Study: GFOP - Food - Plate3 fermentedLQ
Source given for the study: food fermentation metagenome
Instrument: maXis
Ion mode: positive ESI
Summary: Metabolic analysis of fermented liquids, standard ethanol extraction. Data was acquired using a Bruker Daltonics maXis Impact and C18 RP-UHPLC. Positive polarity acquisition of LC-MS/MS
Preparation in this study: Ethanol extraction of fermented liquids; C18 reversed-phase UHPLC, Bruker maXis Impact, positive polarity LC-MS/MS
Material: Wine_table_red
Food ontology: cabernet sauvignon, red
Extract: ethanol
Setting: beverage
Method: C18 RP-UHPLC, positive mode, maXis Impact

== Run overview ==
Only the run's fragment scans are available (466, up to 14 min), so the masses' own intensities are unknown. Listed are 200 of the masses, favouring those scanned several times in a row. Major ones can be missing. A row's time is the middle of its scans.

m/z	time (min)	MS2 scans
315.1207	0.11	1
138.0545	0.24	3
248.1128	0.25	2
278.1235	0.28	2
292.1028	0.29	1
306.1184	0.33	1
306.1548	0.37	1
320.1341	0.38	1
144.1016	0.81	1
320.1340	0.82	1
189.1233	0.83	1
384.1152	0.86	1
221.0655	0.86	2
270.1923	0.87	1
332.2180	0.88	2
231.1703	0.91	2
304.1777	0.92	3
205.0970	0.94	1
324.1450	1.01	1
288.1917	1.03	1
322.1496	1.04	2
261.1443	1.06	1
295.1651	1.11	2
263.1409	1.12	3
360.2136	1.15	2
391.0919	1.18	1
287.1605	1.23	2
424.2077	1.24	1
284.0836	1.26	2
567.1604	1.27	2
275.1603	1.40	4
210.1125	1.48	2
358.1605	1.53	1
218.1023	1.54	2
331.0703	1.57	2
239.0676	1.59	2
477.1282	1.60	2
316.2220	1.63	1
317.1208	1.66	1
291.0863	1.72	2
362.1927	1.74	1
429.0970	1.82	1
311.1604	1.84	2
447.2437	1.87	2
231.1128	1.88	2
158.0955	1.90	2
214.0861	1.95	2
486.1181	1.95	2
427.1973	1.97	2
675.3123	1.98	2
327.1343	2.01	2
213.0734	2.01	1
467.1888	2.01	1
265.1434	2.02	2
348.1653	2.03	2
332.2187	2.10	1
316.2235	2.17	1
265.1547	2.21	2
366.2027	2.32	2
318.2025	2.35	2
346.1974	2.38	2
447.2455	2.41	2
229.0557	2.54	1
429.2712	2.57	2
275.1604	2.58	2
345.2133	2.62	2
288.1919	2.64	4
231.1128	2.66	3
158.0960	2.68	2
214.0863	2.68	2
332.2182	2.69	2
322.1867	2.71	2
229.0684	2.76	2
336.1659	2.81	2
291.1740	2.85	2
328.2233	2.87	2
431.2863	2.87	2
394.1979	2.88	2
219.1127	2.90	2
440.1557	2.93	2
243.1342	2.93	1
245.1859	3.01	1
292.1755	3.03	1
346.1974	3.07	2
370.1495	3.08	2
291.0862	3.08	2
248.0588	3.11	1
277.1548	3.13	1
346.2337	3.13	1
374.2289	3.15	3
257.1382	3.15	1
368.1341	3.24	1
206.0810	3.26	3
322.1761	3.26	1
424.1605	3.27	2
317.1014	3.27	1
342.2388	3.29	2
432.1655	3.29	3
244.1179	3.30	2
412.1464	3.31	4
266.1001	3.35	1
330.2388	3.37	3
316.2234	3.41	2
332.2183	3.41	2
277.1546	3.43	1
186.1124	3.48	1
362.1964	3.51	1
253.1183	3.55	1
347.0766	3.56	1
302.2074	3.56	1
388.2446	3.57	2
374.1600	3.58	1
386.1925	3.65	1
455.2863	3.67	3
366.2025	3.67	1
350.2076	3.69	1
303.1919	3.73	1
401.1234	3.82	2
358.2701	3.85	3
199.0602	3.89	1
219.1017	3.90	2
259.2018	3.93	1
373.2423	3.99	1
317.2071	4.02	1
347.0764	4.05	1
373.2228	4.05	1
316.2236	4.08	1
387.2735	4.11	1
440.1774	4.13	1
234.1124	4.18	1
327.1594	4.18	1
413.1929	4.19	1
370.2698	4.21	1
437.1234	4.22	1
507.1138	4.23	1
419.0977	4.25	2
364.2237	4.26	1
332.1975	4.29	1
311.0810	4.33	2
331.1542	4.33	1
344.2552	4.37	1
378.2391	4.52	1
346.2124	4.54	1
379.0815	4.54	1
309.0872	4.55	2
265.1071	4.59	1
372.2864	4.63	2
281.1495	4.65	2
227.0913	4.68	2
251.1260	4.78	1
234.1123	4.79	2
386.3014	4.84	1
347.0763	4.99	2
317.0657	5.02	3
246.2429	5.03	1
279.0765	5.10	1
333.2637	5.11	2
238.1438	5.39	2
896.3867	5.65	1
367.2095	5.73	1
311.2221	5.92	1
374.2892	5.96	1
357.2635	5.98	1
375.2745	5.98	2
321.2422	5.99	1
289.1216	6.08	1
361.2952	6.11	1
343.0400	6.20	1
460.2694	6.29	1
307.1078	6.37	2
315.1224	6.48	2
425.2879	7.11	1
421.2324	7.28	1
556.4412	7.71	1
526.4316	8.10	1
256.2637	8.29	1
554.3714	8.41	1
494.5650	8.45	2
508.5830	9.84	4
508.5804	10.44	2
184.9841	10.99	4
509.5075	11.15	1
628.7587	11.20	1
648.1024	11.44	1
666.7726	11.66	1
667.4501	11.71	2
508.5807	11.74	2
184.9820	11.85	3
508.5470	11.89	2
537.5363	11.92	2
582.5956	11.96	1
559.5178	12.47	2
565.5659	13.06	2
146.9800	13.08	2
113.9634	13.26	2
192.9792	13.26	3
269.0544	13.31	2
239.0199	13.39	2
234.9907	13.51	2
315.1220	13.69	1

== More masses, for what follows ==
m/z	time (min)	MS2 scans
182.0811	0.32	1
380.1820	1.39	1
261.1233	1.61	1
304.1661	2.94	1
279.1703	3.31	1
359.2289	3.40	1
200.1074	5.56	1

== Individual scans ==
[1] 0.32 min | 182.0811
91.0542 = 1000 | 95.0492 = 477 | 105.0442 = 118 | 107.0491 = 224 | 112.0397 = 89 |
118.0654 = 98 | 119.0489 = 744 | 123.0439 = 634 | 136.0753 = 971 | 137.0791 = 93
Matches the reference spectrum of Tyrosine. Formula C9H11NO3, ion [M+H]+, structure NC(Cc1ccc(O)cc1)C(=O)O.
Peaks: 136.0753: C8H10NO+ tyrosine immonium; 123.0439: C7H7O2+ (C2H5NO lost); 119.0489: C8H7O+ (CH5NO2 lost); 118.0654: C8H8N+ (CH2O2 + H2O lost); 107.0491: C7H7O+ hydroxybenzyl; 95.0492: C6H7O+ (C3H5NO2 lost); 91.0542: C7H7+ benzyl/tropylium

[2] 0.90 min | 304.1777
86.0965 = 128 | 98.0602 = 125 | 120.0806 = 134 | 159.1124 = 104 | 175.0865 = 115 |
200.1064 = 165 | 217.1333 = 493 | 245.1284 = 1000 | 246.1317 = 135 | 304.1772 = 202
Likely N=C(N)NCCCC1NC(=O)C(Cc2ccccc2)NC1=O or a close isomer (C15H21N5O2, [M+H]+).
Peaks: 304.1772: C15H22N5O2+ (precursor); 245.1284: C14H17N2O2+ (CH5N3 lost); 217.1333: C13H17N2O+ (C2H5N3O lost); 200.1064: C13H14NO+; 175.0865: C10H11N2O+; 159.1124: C7H15N2O2+; 120.0806: C8H10N+; 98.0602: C5H8NO+; 86.0965: C5H12N+

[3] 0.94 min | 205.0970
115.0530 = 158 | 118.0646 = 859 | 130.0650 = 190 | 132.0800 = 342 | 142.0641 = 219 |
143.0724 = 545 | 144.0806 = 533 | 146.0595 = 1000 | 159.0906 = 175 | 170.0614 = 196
Putatively Tryptophan (C11H12N2O2, [M+H]+): NC(Cc1c[nH]c2ccccc12)C(=O)O.
Peaks: 159.0906: C10H11N2+ tryptophan immonium; 146.0595: C9H8NO+ (C2H5NO lost); 144.0806: C10H10N+ (CH3NO2 lost); 143.0724: C10H9N+•; 142.0641: C10H8N+ (CH5NO2 lost); 132.0800: C9H10N+ (C2H3NO2 lost); 130.0650: C9H8N+ indolylmethyl (quinolinium); 118.0646: C8H8N+ (C3H5NO2 lost)

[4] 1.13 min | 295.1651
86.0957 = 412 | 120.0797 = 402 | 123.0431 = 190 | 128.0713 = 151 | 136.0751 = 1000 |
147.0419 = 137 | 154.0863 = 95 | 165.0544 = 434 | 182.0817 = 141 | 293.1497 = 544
[M+H]+ of C15H22N2O4; a weak lead is H-Leu-Tyr-OH, CC(C)CC(N)C(=O)NC(Cc1ccc(O)cc1)C(=O)O or something close to it. Likely class: Carboxylic acids and derivatives.
Peaks: 182.0817: C9H12NO3+; 165.0544: C9H9O3+; 154.0863: C8H12NO2+; 136.0751: C8H10NO+; 128.0713: C6H10NO2+; 123.0431: C7H7O2+; 120.0797: C8H10N+; 86.0957: C5H12N+

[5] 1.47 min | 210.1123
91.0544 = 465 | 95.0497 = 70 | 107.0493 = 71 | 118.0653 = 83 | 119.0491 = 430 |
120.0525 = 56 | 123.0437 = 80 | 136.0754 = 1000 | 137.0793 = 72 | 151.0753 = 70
[M+H]+ of C11H15NO3: Tyrosine ethyl ester, CCOC(=O)C(N)Cc1ccc(O)cc1.
Peaks: 151.0753: C9H11O2+ (C2H5NO lost); 136.0754: C8H10NO+ tyrosine immonium; 123.0437: C7H7O2+ (C4H9NO lost); 119.0491: C8H7O+ (C3H9NO2 lost); 118.0653: C8H8N+ (C3H8O3 lost); 107.0493: C7H7O+ hydroxybenzyl; 95.0497: C6H7O+; 91.0544: C7H7+ benzyl/tropylium
Possible structures for C11H15NO3 [M+H]+ (probability): Tyrosine ethyl ester, CCOC(=O)C(N)Cc1ccc(O)cc1, p=0.93; something else, p=0.07

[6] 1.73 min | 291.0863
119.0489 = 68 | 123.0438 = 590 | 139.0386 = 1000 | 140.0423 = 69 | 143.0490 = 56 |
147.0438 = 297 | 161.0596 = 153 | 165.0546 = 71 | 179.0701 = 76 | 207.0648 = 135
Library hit: epicatechin; C15H14O6; [M+H]+; C1(O)Cc2c(O)cc(O)cc2OC1c1ccc(O)c(O)c1. Alternative with the same formula: 3`,4,4`,5,7-Pentahydroxyflavan (Oc1cc(O)c2c(c1)OC(c1ccc(O)c(O)c1)CC2O).
Peaks: 207.0648: C11H11O4+ (C4H4O2 lost); 179.0701: C10H11O3+; 165.0546: C9H9O3+; 161.0596: C10H9O2+; 147.0438: C9H7O2+; 143.0490: C10H7O+; 139.0386: C7H7O3+; 123.0438: C7H7O2+; 119.0489: C8H7O+

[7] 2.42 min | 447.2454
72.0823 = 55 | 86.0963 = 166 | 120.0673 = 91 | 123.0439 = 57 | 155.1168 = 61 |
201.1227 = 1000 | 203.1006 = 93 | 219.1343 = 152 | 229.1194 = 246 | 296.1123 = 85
[M+H]+ of C19H34N4O8; a weak lead is Asp-Leu-Leu-Ser, CC(C)CC(NC(=O)C(N)CC(=O)O)C(=O)NC(CC(C)C)C(=O)NC(CO)C(=O)O or something close to it.
Peaks: 219.1343: C9H19N2O4+; 201.1227: C9H17N2O3+; 155.1168: C8H15N2O+; 123.0439: C7H7O2+; 86.0963: C5H12N+

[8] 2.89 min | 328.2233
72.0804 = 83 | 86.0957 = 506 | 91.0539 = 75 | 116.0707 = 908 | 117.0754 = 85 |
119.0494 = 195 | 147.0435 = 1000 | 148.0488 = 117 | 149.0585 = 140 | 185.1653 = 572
[M+H]+ of C16H29N3O4; a weak lead is Ile-Val-Pro, CCC(C)C(N)C(=O)NC(C(=O)N1CCCC1C(=O)O)C(C)C or something close to it. Likely class: Carboxylic acids and derivatives.
Peaks: 185.1653: C10H21N2O+; 147.0435: C9H7O2+; 119.0494: C8H7O+; 116.0707: C5H10NO2+; 91.0539: C7H7+; 86.0957: C5H12N+; 72.0804: C4H10N+

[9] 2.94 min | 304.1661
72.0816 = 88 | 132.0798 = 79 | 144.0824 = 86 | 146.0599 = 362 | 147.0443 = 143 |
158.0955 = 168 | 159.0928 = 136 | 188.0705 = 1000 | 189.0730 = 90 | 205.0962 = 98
[M+H]+ of C16H21N3O3; a weak lead is Val-trp, CC(C)C(N)C(=O)NC(Cc1c[nH]c2ccccc12)C(=O)O or something close to it. Likely class: Carboxylic acids and derivatives.
Peaks: 205.0962: C11H13N2O2+ (C5H9NO lost); 188.0705: C11H10NO2+; 158.0955: C11H12N+; 147.0443: C9H7O2+; 146.0599: C9H8NO+; 132.0798: C9H10N+; 72.0816: C4H10N+

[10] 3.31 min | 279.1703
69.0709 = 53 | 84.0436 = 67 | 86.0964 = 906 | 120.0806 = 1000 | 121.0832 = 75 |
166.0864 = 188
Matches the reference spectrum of H-Leu-Phe-OH. Formula C15H22N2O3, ion [M+H]+, structure CC(C)CC(N)C(=O)NC(Cc1ccccc1)C(=O)O. No standard was run, so an isomer is possible.
Peaks: 166.0864: C9H12NO2+; 120.0806: C8H10N+; 86.0964: C5H12N+

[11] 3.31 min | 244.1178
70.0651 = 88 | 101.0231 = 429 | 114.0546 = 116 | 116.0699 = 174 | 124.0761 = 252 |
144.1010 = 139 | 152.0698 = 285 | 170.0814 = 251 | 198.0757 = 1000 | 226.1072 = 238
Tentatively 1-(4-ethoxy-4-oxobutanoyl)pyrrolidine-2-carboxylic acid, CCOC(=O)CCC(=O)N1CCCC1C(=O)O (C11H17NO5, [M+H]+).
Peaks: 226.1072: C11H16NO4+ (H2O lost); 198.0757: C9H12NO4+ (C2H6O lost); 170.0814: C8H12NO3+ (C3H6O2 lost); 152.0698: C8H10NO2+ (C3H8O3 lost); 144.1010: C7H14NO2+; 124.0761: C7H10NO+; 116.0699: C5H10NO2+; 114.0546: C5H8NO2+; 101.0231: C4H5O3+; 70.0651: C4H8N+
Possible structures for C11H17NO5 [M+H]+ (probability): 1-(4-ethoxy-4-oxobutanoyl)pyrrolidine-2-carboxylic acid, CCOC(=O)CCC(=O)N1CCCC1C(=O)O, p=0.61; 4-(2-ethoxycarbonylpyrrolidin-1-yl)-4-oxobutanoic acid, CCOC(=O)C1CCCN1C(=O)CCC(=O)O, p=0.06; something else, p=0.33

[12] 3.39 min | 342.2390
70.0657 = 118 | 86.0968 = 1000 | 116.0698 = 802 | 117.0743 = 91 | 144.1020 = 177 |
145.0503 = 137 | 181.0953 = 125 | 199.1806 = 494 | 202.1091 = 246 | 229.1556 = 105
[M+H]+ of C17H31N3O4; a weak lead is Ile-Ile-Pro, CCC(C)C(N)C(=O)NC(C(=O)N1CCCC1C(=O)O)C(C)CC or something close to it.
Peaks: 199.1806: C11H23N2O+; 145.0503: C6H9O4+; 144.1020: C7H14NO2+; 116.0698: C5H10NO2+; 86.0968: C5H12N+; 70.0657: C4H8N+
Possible structures for C17H31N3O4 [M+H]+ (probability): Ile-Ile-Pro, CCC(C)C(N)C(=O)NC(C(=O)N1CCCC1C(=O)O)C(C)CC, p=0.24; Ile-Leu-Pro, CCC(C)C(N)C(=O)NC(CC(C)C)C(=O)N1CCCC1C(=O)O, p=0.08; Leu-Ile-Pro, CCC(C)C(NC(=O)C(N)CC(C)C)C(=O)N1CCCC1C(=O)O, p=0.05; Leu-Leu-Pro, CC(C)CC(N)C(=O)NC(CC(C)C)C(=O)N1CCCC1C(=O)O, p=0.05; something else, p=0.58

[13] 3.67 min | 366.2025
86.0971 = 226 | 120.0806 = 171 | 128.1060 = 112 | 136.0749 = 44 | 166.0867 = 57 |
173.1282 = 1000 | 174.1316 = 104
[M+H]+ of C18H27N3O5; a weak lead is Ser-Leu-Phe, CC(C)CC(NC(=O)C(N)CO)C(=O)NC(Cc1ccccc1)C(=O)O or something close to it.
Peaks: 173.1282: C8H17N2O2+; 166.0867: C9H12NO2+; 136.0749: C8H10NO+; 128.1060: C7H14NO+; 120.0806: C8H10N+; 86.0971: C5H12N+
Possible structures for C18H27N3O5 [M+H]+ (probability): Ser-Leu-Phe, CC(C)CC(NC(=O)C(N)CO)C(=O)NC(Cc1ccccc1)C(=O)O, p=0.26; Ser-Ile-Phe, CCC(C)C(NC(=O)C(N)CO)C(=O)NC(Cc1ccccc1)C(=O)O, p=0.07; something else, p=0.67

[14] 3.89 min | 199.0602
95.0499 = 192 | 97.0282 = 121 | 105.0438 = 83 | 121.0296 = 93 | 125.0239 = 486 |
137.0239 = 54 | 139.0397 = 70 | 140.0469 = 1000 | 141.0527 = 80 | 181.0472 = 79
Tentatively Syringic acid, COc1cc(C(=O)O)cc(OC)c1O (C9H10O5, [M+H]+). The call may need more than this one scan.
Peaks: 140.0469: C7H8O3+•; 139.0397: C7H7O3+ (C2H4O2 lost); 137.0239: C7H5O3+ (C2H6O2 lost); 125.0239: C6H5O3+ (C3H6O2 lost); 97.0282: C5H5O2+; 95.0499: C6H7O+
Possible structures for C9H10O5 [M+H]+ (probability): Syringic acid, COc1cc(C(=O)O)cc(OC)c1O, p=0.51; something else, p=0.49

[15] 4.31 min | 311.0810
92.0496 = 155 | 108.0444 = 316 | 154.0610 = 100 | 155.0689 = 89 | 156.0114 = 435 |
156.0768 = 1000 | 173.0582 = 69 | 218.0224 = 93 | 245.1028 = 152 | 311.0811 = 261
[M+H]+ of C12H14N4O4S, probably Sulfadimethoxine, COc1cc(NS(=O)(=O)c2ccc(N)cc2)nc(OC)n1.
Peaks: 311.0811: C12H15N4O4S+ (precursor); 245.1028: C12H13N4O2+ (H2O2S lost); 218.0224: C6H8N3O4S+ (C6H7N lost); 156.0768: C6H10N3O2+; 156.0114: C6H6NO2S+; 154.0610: C6H8N3O2+; 108.0444: C6H6NO+; 92.0496: C6H6N+
Possible structures for C12H14N4O4S [M+H]+ (probability): Sulfadimethoxine, COc1cc(NS(=O)(=O)c2ccc(N)cc2)nc(OC)n1, p=0.79; sulphamoprine, COc1cc(OC)nc(NS(=O)(=O)c2ccc(N)cc2)n1, p=0.09; Sulfadoxine, COc1ncnc(NS(=O)(=O)c2ccc(N)cc2)c1OC, p=0.05; something else, p=0.07

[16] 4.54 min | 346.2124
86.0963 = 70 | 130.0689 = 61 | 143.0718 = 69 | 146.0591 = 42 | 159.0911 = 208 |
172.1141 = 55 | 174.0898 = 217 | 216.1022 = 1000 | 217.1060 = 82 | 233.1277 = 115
[M+H]+ of C19H27N3O3; a weak lead is CCOC(=O)C(Cc1c[nH]c2ccccc12)NC(=O)C(N)CC(C)C or something close to it.
Peaks: 233.1277: C13H17N2O2+; 216.1022: C13H14NO2+; 159.0911: C10H11N2+; 146.0591: C9H8NO+; 86.0963: C5H12N+

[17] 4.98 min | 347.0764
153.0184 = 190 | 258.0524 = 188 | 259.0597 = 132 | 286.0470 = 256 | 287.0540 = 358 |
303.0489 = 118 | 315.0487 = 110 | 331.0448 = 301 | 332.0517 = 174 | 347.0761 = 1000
Tentative: Syringetin (C17H14O8, [M+H]+), COc1cc(-c2oc3cc(O)cc(O)c3c(=O)c2O)cc(OC)c1O, or a close isomer.
Peaks: 347.0761: C17H15O8+ (precursor); 332.0517: C16H12O8+•; 331.0448: C16H11O8+ (CH4 lost); 315.0487: C16H11O7+ (CH4O lost); 303.0489: C15H11O7+ (C2H4O lost); 287.0540: C15H11O6+ (C2H4O2 lost); 286.0470: C15H10O6+•; 259.0597: C14H11O5+ (C3H4O3 lost); 258.0524: C14H10O5+•; 153.0184: C7H5O4+

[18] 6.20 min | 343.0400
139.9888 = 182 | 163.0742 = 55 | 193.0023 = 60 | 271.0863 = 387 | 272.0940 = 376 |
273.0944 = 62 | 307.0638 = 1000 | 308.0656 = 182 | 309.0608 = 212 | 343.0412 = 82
[M+H]+ of C18H12Cl2N2O: Boscalid, O=C(Nc1ccccc1-c1ccc(Cl)cc1)c1cccnc1Cl.
Peaks: 343.0412: C18H13Cl2N2O+ (precursor); 307.0638: C18H12ClN2O+ (HCl lost); 139.9888: C6H3ClNO+
Possible structures for C18H12Cl2N2O [M+H]+ (probability): Boscalid, O=C(Nc1ccccc1-c1ccc(Cl)cc1)c1cccnc1Cl, p=0.90; something else, p=0.10

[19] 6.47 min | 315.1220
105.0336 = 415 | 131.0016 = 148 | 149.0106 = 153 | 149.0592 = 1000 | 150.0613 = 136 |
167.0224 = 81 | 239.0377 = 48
Tentatively Diethylene glycol dibenzoate, O=C(OCCOCCOC(=O)c1ccccc1)c1ccccc1 (C18H18O5, [M+H]+).
Peaks: 149.0592: C9H9O2+; 105.0336: C7H5O+
Possible structures for C18H18O5 [M+H]+ (probability): Diethylene glycol dibenzoate, O=C(OCCOCCOC(=O)c1ccccc1)c1ccccc1, p=0.69; something else, p=0.31

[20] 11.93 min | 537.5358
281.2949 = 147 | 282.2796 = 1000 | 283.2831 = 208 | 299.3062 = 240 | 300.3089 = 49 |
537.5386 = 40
[M+H]+ of C34H68N2O2; a weak lead is N-[2-(hexadecanoylamino)ethyl]hexadecanamide, CCCCCCCCCCCCCCCC(=O)NCCNC(=O)CCCCCCCCCCCCCCC or something close to it.
Peaks: 537.5386: C34H69N2O2+ (precursor); 299.3062: C18H39N2O+; 282.2796: C18H36NO+; 281.2949: C18H37N2+

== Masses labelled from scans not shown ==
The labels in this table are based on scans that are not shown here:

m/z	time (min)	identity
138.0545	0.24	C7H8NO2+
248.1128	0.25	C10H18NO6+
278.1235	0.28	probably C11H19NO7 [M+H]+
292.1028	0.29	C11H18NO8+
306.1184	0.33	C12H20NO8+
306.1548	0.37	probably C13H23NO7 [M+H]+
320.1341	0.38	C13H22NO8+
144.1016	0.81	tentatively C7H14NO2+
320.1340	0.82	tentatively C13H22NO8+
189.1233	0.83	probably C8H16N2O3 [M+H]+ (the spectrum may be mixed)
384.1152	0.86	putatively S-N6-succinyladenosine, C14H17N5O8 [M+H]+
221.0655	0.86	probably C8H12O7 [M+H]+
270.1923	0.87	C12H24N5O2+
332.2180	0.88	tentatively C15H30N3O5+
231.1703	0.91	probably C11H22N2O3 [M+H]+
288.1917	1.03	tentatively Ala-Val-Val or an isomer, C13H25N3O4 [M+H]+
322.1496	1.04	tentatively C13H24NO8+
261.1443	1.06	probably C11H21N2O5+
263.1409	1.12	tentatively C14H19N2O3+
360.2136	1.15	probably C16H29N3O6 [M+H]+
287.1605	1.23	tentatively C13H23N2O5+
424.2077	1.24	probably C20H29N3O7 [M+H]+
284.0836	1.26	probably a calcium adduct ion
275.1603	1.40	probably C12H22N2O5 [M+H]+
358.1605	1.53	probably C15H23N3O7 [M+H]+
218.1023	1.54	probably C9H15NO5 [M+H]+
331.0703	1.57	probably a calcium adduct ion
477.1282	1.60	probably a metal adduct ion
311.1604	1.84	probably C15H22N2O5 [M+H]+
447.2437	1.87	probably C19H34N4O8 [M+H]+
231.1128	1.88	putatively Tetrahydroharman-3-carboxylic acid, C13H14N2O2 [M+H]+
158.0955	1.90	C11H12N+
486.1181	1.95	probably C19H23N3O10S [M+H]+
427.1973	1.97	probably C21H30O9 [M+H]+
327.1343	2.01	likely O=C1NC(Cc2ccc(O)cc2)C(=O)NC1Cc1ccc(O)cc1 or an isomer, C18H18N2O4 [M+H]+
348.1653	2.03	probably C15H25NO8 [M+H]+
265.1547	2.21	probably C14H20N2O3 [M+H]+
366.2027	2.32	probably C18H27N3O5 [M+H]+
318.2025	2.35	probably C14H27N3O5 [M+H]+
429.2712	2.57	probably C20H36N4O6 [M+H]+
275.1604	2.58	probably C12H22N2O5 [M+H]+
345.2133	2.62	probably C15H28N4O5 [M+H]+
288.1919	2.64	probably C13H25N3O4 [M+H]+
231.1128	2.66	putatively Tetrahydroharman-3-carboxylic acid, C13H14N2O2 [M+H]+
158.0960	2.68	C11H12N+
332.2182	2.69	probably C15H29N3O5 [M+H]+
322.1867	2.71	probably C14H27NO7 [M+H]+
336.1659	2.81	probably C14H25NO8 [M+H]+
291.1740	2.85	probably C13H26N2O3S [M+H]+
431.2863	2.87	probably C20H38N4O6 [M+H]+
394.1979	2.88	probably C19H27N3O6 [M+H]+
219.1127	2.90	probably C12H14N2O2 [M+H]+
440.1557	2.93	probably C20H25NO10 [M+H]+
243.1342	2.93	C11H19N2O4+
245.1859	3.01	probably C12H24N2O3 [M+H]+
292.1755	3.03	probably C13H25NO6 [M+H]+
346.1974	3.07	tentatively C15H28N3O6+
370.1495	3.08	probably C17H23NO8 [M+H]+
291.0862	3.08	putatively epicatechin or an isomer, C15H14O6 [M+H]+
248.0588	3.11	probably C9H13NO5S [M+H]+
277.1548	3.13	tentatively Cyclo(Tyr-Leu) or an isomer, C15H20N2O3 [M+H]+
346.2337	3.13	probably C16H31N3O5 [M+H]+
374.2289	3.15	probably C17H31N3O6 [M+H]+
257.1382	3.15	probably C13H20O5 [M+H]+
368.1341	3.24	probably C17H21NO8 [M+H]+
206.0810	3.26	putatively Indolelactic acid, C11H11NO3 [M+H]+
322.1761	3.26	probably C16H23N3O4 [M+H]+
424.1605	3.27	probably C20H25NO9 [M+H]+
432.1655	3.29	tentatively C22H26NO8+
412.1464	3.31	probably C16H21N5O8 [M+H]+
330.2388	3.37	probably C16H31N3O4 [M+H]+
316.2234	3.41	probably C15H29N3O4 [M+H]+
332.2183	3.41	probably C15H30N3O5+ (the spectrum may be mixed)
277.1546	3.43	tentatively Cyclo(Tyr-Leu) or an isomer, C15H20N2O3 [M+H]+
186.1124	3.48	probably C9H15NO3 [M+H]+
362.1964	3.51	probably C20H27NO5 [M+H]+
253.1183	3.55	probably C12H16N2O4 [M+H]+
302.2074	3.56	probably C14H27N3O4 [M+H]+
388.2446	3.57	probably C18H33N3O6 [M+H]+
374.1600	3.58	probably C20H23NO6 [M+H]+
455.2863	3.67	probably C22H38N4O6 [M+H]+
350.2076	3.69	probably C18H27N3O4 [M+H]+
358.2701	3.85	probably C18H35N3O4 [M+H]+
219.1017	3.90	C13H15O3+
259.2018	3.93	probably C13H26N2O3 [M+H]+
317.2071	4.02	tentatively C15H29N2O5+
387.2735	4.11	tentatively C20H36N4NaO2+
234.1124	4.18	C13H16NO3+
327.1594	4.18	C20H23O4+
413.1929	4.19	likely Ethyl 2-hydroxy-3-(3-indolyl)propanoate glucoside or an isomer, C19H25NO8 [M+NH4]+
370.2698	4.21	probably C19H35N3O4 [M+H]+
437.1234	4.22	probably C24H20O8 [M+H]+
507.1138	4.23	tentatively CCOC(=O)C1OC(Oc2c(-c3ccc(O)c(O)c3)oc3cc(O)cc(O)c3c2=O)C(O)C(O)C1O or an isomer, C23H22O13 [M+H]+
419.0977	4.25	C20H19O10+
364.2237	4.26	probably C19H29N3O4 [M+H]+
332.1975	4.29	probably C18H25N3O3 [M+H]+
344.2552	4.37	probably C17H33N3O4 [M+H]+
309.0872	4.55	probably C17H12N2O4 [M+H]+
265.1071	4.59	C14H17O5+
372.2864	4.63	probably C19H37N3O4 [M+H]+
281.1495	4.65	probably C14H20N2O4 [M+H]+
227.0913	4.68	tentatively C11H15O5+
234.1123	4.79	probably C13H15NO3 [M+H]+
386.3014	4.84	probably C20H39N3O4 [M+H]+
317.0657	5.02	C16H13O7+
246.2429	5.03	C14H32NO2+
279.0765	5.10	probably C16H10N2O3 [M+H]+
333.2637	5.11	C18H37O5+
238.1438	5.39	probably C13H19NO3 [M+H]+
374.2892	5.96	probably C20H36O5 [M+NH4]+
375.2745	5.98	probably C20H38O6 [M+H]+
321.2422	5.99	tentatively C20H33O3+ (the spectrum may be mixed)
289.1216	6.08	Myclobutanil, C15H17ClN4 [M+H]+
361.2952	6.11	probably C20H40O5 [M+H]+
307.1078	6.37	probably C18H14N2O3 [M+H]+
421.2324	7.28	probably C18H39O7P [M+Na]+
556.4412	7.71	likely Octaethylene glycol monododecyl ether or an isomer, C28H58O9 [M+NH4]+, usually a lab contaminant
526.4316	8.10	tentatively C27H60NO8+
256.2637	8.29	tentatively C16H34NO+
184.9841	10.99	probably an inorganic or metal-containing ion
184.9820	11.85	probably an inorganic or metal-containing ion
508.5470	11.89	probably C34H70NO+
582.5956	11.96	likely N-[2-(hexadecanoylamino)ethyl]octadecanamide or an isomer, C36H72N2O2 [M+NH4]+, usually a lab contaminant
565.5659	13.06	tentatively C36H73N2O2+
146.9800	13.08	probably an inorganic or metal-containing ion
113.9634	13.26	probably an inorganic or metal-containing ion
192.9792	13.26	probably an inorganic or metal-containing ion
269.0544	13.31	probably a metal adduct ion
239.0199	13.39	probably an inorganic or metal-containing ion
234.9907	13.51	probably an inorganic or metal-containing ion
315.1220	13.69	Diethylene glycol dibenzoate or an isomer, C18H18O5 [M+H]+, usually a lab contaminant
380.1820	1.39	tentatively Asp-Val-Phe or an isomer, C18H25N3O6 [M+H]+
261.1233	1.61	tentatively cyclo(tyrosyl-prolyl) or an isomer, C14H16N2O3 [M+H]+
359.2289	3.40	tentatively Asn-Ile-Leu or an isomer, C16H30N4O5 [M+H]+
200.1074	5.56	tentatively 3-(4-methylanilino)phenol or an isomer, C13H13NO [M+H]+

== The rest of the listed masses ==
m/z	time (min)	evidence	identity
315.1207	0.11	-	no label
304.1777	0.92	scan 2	likely N=C(N)NCCCC1NC(=O)C(Cc2ccccc2)NC1=O or an isomer, C15H21N5O2 [M+H]+
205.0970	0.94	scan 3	putatively Tryptophan, C11H12N2O2 [M+H]+
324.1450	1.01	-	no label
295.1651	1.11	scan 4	tentatively H-Leu-Tyr-OH or an isomer, C15H22N2O4 [M+H]+
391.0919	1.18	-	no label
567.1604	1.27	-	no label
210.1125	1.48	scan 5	Tyrosine ethyl ester, C11H15NO3 [M+H]+
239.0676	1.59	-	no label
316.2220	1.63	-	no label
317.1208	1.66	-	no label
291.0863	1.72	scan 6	putatively epicatechin or an isomer, C15H14O6 [M+H]+
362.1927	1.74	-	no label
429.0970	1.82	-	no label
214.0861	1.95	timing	probably [M+H-NH3]+ of the molecule that gives 231.1128 (putatively Tetrahydroharman-3-carboxylic acid)
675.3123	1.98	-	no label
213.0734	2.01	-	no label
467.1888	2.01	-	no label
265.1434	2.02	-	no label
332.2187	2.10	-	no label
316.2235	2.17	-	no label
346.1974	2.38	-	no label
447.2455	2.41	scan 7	tentatively Asp-Leu-Leu-Ser or an isomer, C19H34N4O8 [M+H]+
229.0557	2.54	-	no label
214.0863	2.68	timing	probably [M+H-NH3]+ of the molecule that gives 231.1128 (putatively Tetrahydroharman-3-carboxylic acid)
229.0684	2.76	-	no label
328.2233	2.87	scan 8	tentatively Ile-Val-Pro or an isomer, C16H29N3O4 [M+H]+
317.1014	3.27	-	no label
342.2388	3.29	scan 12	tentatively Ile-Ile-Pro or an isomer, C17H31N3O4 [M+H]+
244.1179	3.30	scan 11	tentatively 1-(4-ethoxy-4-oxobutanoyl)pyrrolidine-2-carboxylic acid, C11H17NO5 [M+H]+
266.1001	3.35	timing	probably [M+Na]+ of the molecule that gives 244.1179 (C11H17NO5)
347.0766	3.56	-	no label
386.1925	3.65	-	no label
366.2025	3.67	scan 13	tentatively Ser-Leu-Phe or an isomer, C18H27N3O5 [M+H]+
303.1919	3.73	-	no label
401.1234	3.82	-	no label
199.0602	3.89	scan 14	tentatively Syringic acid, C9H10O5 [M+H]+
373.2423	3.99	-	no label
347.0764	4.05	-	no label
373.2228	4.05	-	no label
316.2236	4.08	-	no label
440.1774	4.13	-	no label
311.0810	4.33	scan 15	likely Sulfadimethoxine, C12H14N4O4S [M+H]+, often an added standard
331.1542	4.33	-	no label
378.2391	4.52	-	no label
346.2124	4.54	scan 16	tentatively CCOC(=O)C(Cc1c[nH]c2ccccc12)NC(=O)C(N)CC(C)C or an isomer, C19H27N3O3 [M+H]+
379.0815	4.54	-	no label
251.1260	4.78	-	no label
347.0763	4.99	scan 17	tentatively Syringetin or an isomer, C17H14O8 [M+H]+
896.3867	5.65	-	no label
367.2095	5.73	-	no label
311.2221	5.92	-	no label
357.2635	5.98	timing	probably [M+H]+ of the molecule that gives 374.2892 (C20H36O5)
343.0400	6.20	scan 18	Boscalid, C18H12Cl2N2O [M+H]+
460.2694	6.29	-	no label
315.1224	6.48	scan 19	tentatively Diethylene glycol dibenzoate, C18H18O5 [M+H]+, usually a lab contaminant
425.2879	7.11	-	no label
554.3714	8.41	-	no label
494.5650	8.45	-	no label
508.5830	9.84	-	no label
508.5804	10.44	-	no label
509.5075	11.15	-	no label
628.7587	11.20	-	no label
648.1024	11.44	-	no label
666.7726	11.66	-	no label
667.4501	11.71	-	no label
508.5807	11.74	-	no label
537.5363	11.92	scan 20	tentatively N-[2-(hexadecanoylamino)ethyl]hexadecanamide or an isomer, C34H68N2O2 [M+H]+, usually a lab contaminant
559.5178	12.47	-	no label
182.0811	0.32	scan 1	putatively Tyrosine, C9H11NO3 [M+H]+
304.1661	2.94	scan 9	tentatively Val-trp or an isomer, C16H21N3O3 [M+H]+
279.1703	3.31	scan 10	putatively H-Leu-Phe-OH or an isomer, C15H22N2O3 [M+H]+

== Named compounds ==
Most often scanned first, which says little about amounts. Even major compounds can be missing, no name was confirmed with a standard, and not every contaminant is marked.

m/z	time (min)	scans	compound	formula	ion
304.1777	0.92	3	likely N=C(N)NCCCC1NC(=O)C(Cc2ccccc2)NC1=O or an isomer	C15H21N5O2	[M+H]+
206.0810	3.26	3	putatively Indolelactic acid	C11H11NO3	[M+H]+
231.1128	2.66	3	putatively Tetrahydroharman-3-carboxylic acid	C13H14N2O2	[M+H]+
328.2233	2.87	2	tentatively Ile-Val-Pro or an isomer	C16H29N3O4	[M+H]+
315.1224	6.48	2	tentatively Diethylene glycol dibenzoate, usually a lab contaminant	C18H18O5	[M+H]+
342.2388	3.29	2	tentatively Ile-Ile-Pro or an isomer	C17H31N3O4	[M+H]+
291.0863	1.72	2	putatively epicatechin or an isomer	C15H14O6	[M+H]+
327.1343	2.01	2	likely O=C1NC(Cc2ccc(O)cc2)C(=O)NC1Cc1ccc(O)cc1 or an isomer	C18H18N2O4	[M+H]+
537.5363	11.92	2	tentatively N-[2-(hexadecanoylamino)ethyl]hexadecanamide or an isomer, usually a lab contaminant	C34H68N2O2	[M+H]+
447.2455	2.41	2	tentatively Asp-Leu-Leu-Ser or an isomer	C19H34N4O8	[M+H]+
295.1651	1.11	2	tentatively H-Leu-Tyr-OH or an isomer	C15H22N2O4	[M+H]+
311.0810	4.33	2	likely Sulfadimethoxine, often an added standard	C12H14N4O4S	[M+H]+
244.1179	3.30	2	tentatively 1-(4-ethoxy-4-oxobutanoyl)pyrrolidine-2-carboxylic acid	C11H17NO5	[M+H]+
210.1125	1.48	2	Tyrosine ethyl ester	C11H15NO3	[M+H]+
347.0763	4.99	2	tentatively Syringetin or an isomer	C17H14O8	[M+H]+
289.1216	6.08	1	Myclobutanil	C15H17ClN4	[M+H]+
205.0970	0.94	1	putatively Tryptophan	C11H12N2O2	[M+H]+
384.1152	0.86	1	putatively S-N6-succinyladenosine	C14H17N5O8	[M+H]+
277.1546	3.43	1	tentatively Cyclo(Tyr-Leu) or an isomer	C15H20N2O3	[M+H]+
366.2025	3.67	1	tentatively Ser-Leu-Phe or an isomer	C18H27N3O5	[M+H]+
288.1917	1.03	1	tentatively Ala-Val-Val or an isomer	C13H25N3O4	[M+H]+
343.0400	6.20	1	Boscalid	C18H12Cl2N2O	[M+H]+
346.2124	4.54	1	tentatively CCOC(=O)C(Cc1c[nH]c2ccccc12)NC(=O)C(N)CC(C)C or an isomer	C19H27N3O3	[M+H]+
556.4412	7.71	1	likely Octaethylene glycol monododecyl ether or an isomer, usually a lab contaminant	C28H58O9	[M+NH4]+
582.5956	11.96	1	likely N-[2-(hexadecanoylamino)ethyl]octadecanamide or an isomer, usually a lab contaminant	C36H72N2O2	[M+NH4]+
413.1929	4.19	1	likely Ethyl 2-hydroxy-3-(3-indolyl)propanoate glucoside or an isomer	C19H25NO8	[M+NH4]+
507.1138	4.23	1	tentatively CCOC(=O)C1OC(Oc2c(-c3ccc(O)c(O)c3)oc3cc(O)cc(O)c3c2=O)C(O)C(O)C1O or an isomer	C23H22O13	[M+H]+
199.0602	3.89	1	tentatively Syringic acid	C9H10O5	[M+H]+
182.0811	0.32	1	putatively Tyrosine	C9H11NO3	[M+H]+
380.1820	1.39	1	tentatively Asp-Val-Phe or an isomer	C18H25N3O6	[M+H]+
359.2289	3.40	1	tentatively Asn-Ile-Leu or an isomer	C16H30N4O5	[M+H]+
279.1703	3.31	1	putatively H-Leu-Phe-OH or an isomer	C15H22N2O3	[M+H]+
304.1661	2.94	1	tentatively Val-trp or an isomer	C16H21N3O3	[M+H]+
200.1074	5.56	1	tentatively 3-(4-methylanilino)phenol or an isomer	C13H13NO	[M+H]+
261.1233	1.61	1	tentatively cyclo(tyrosyl-prolyl) or an isomer	C14H16N2O3	[M+H]+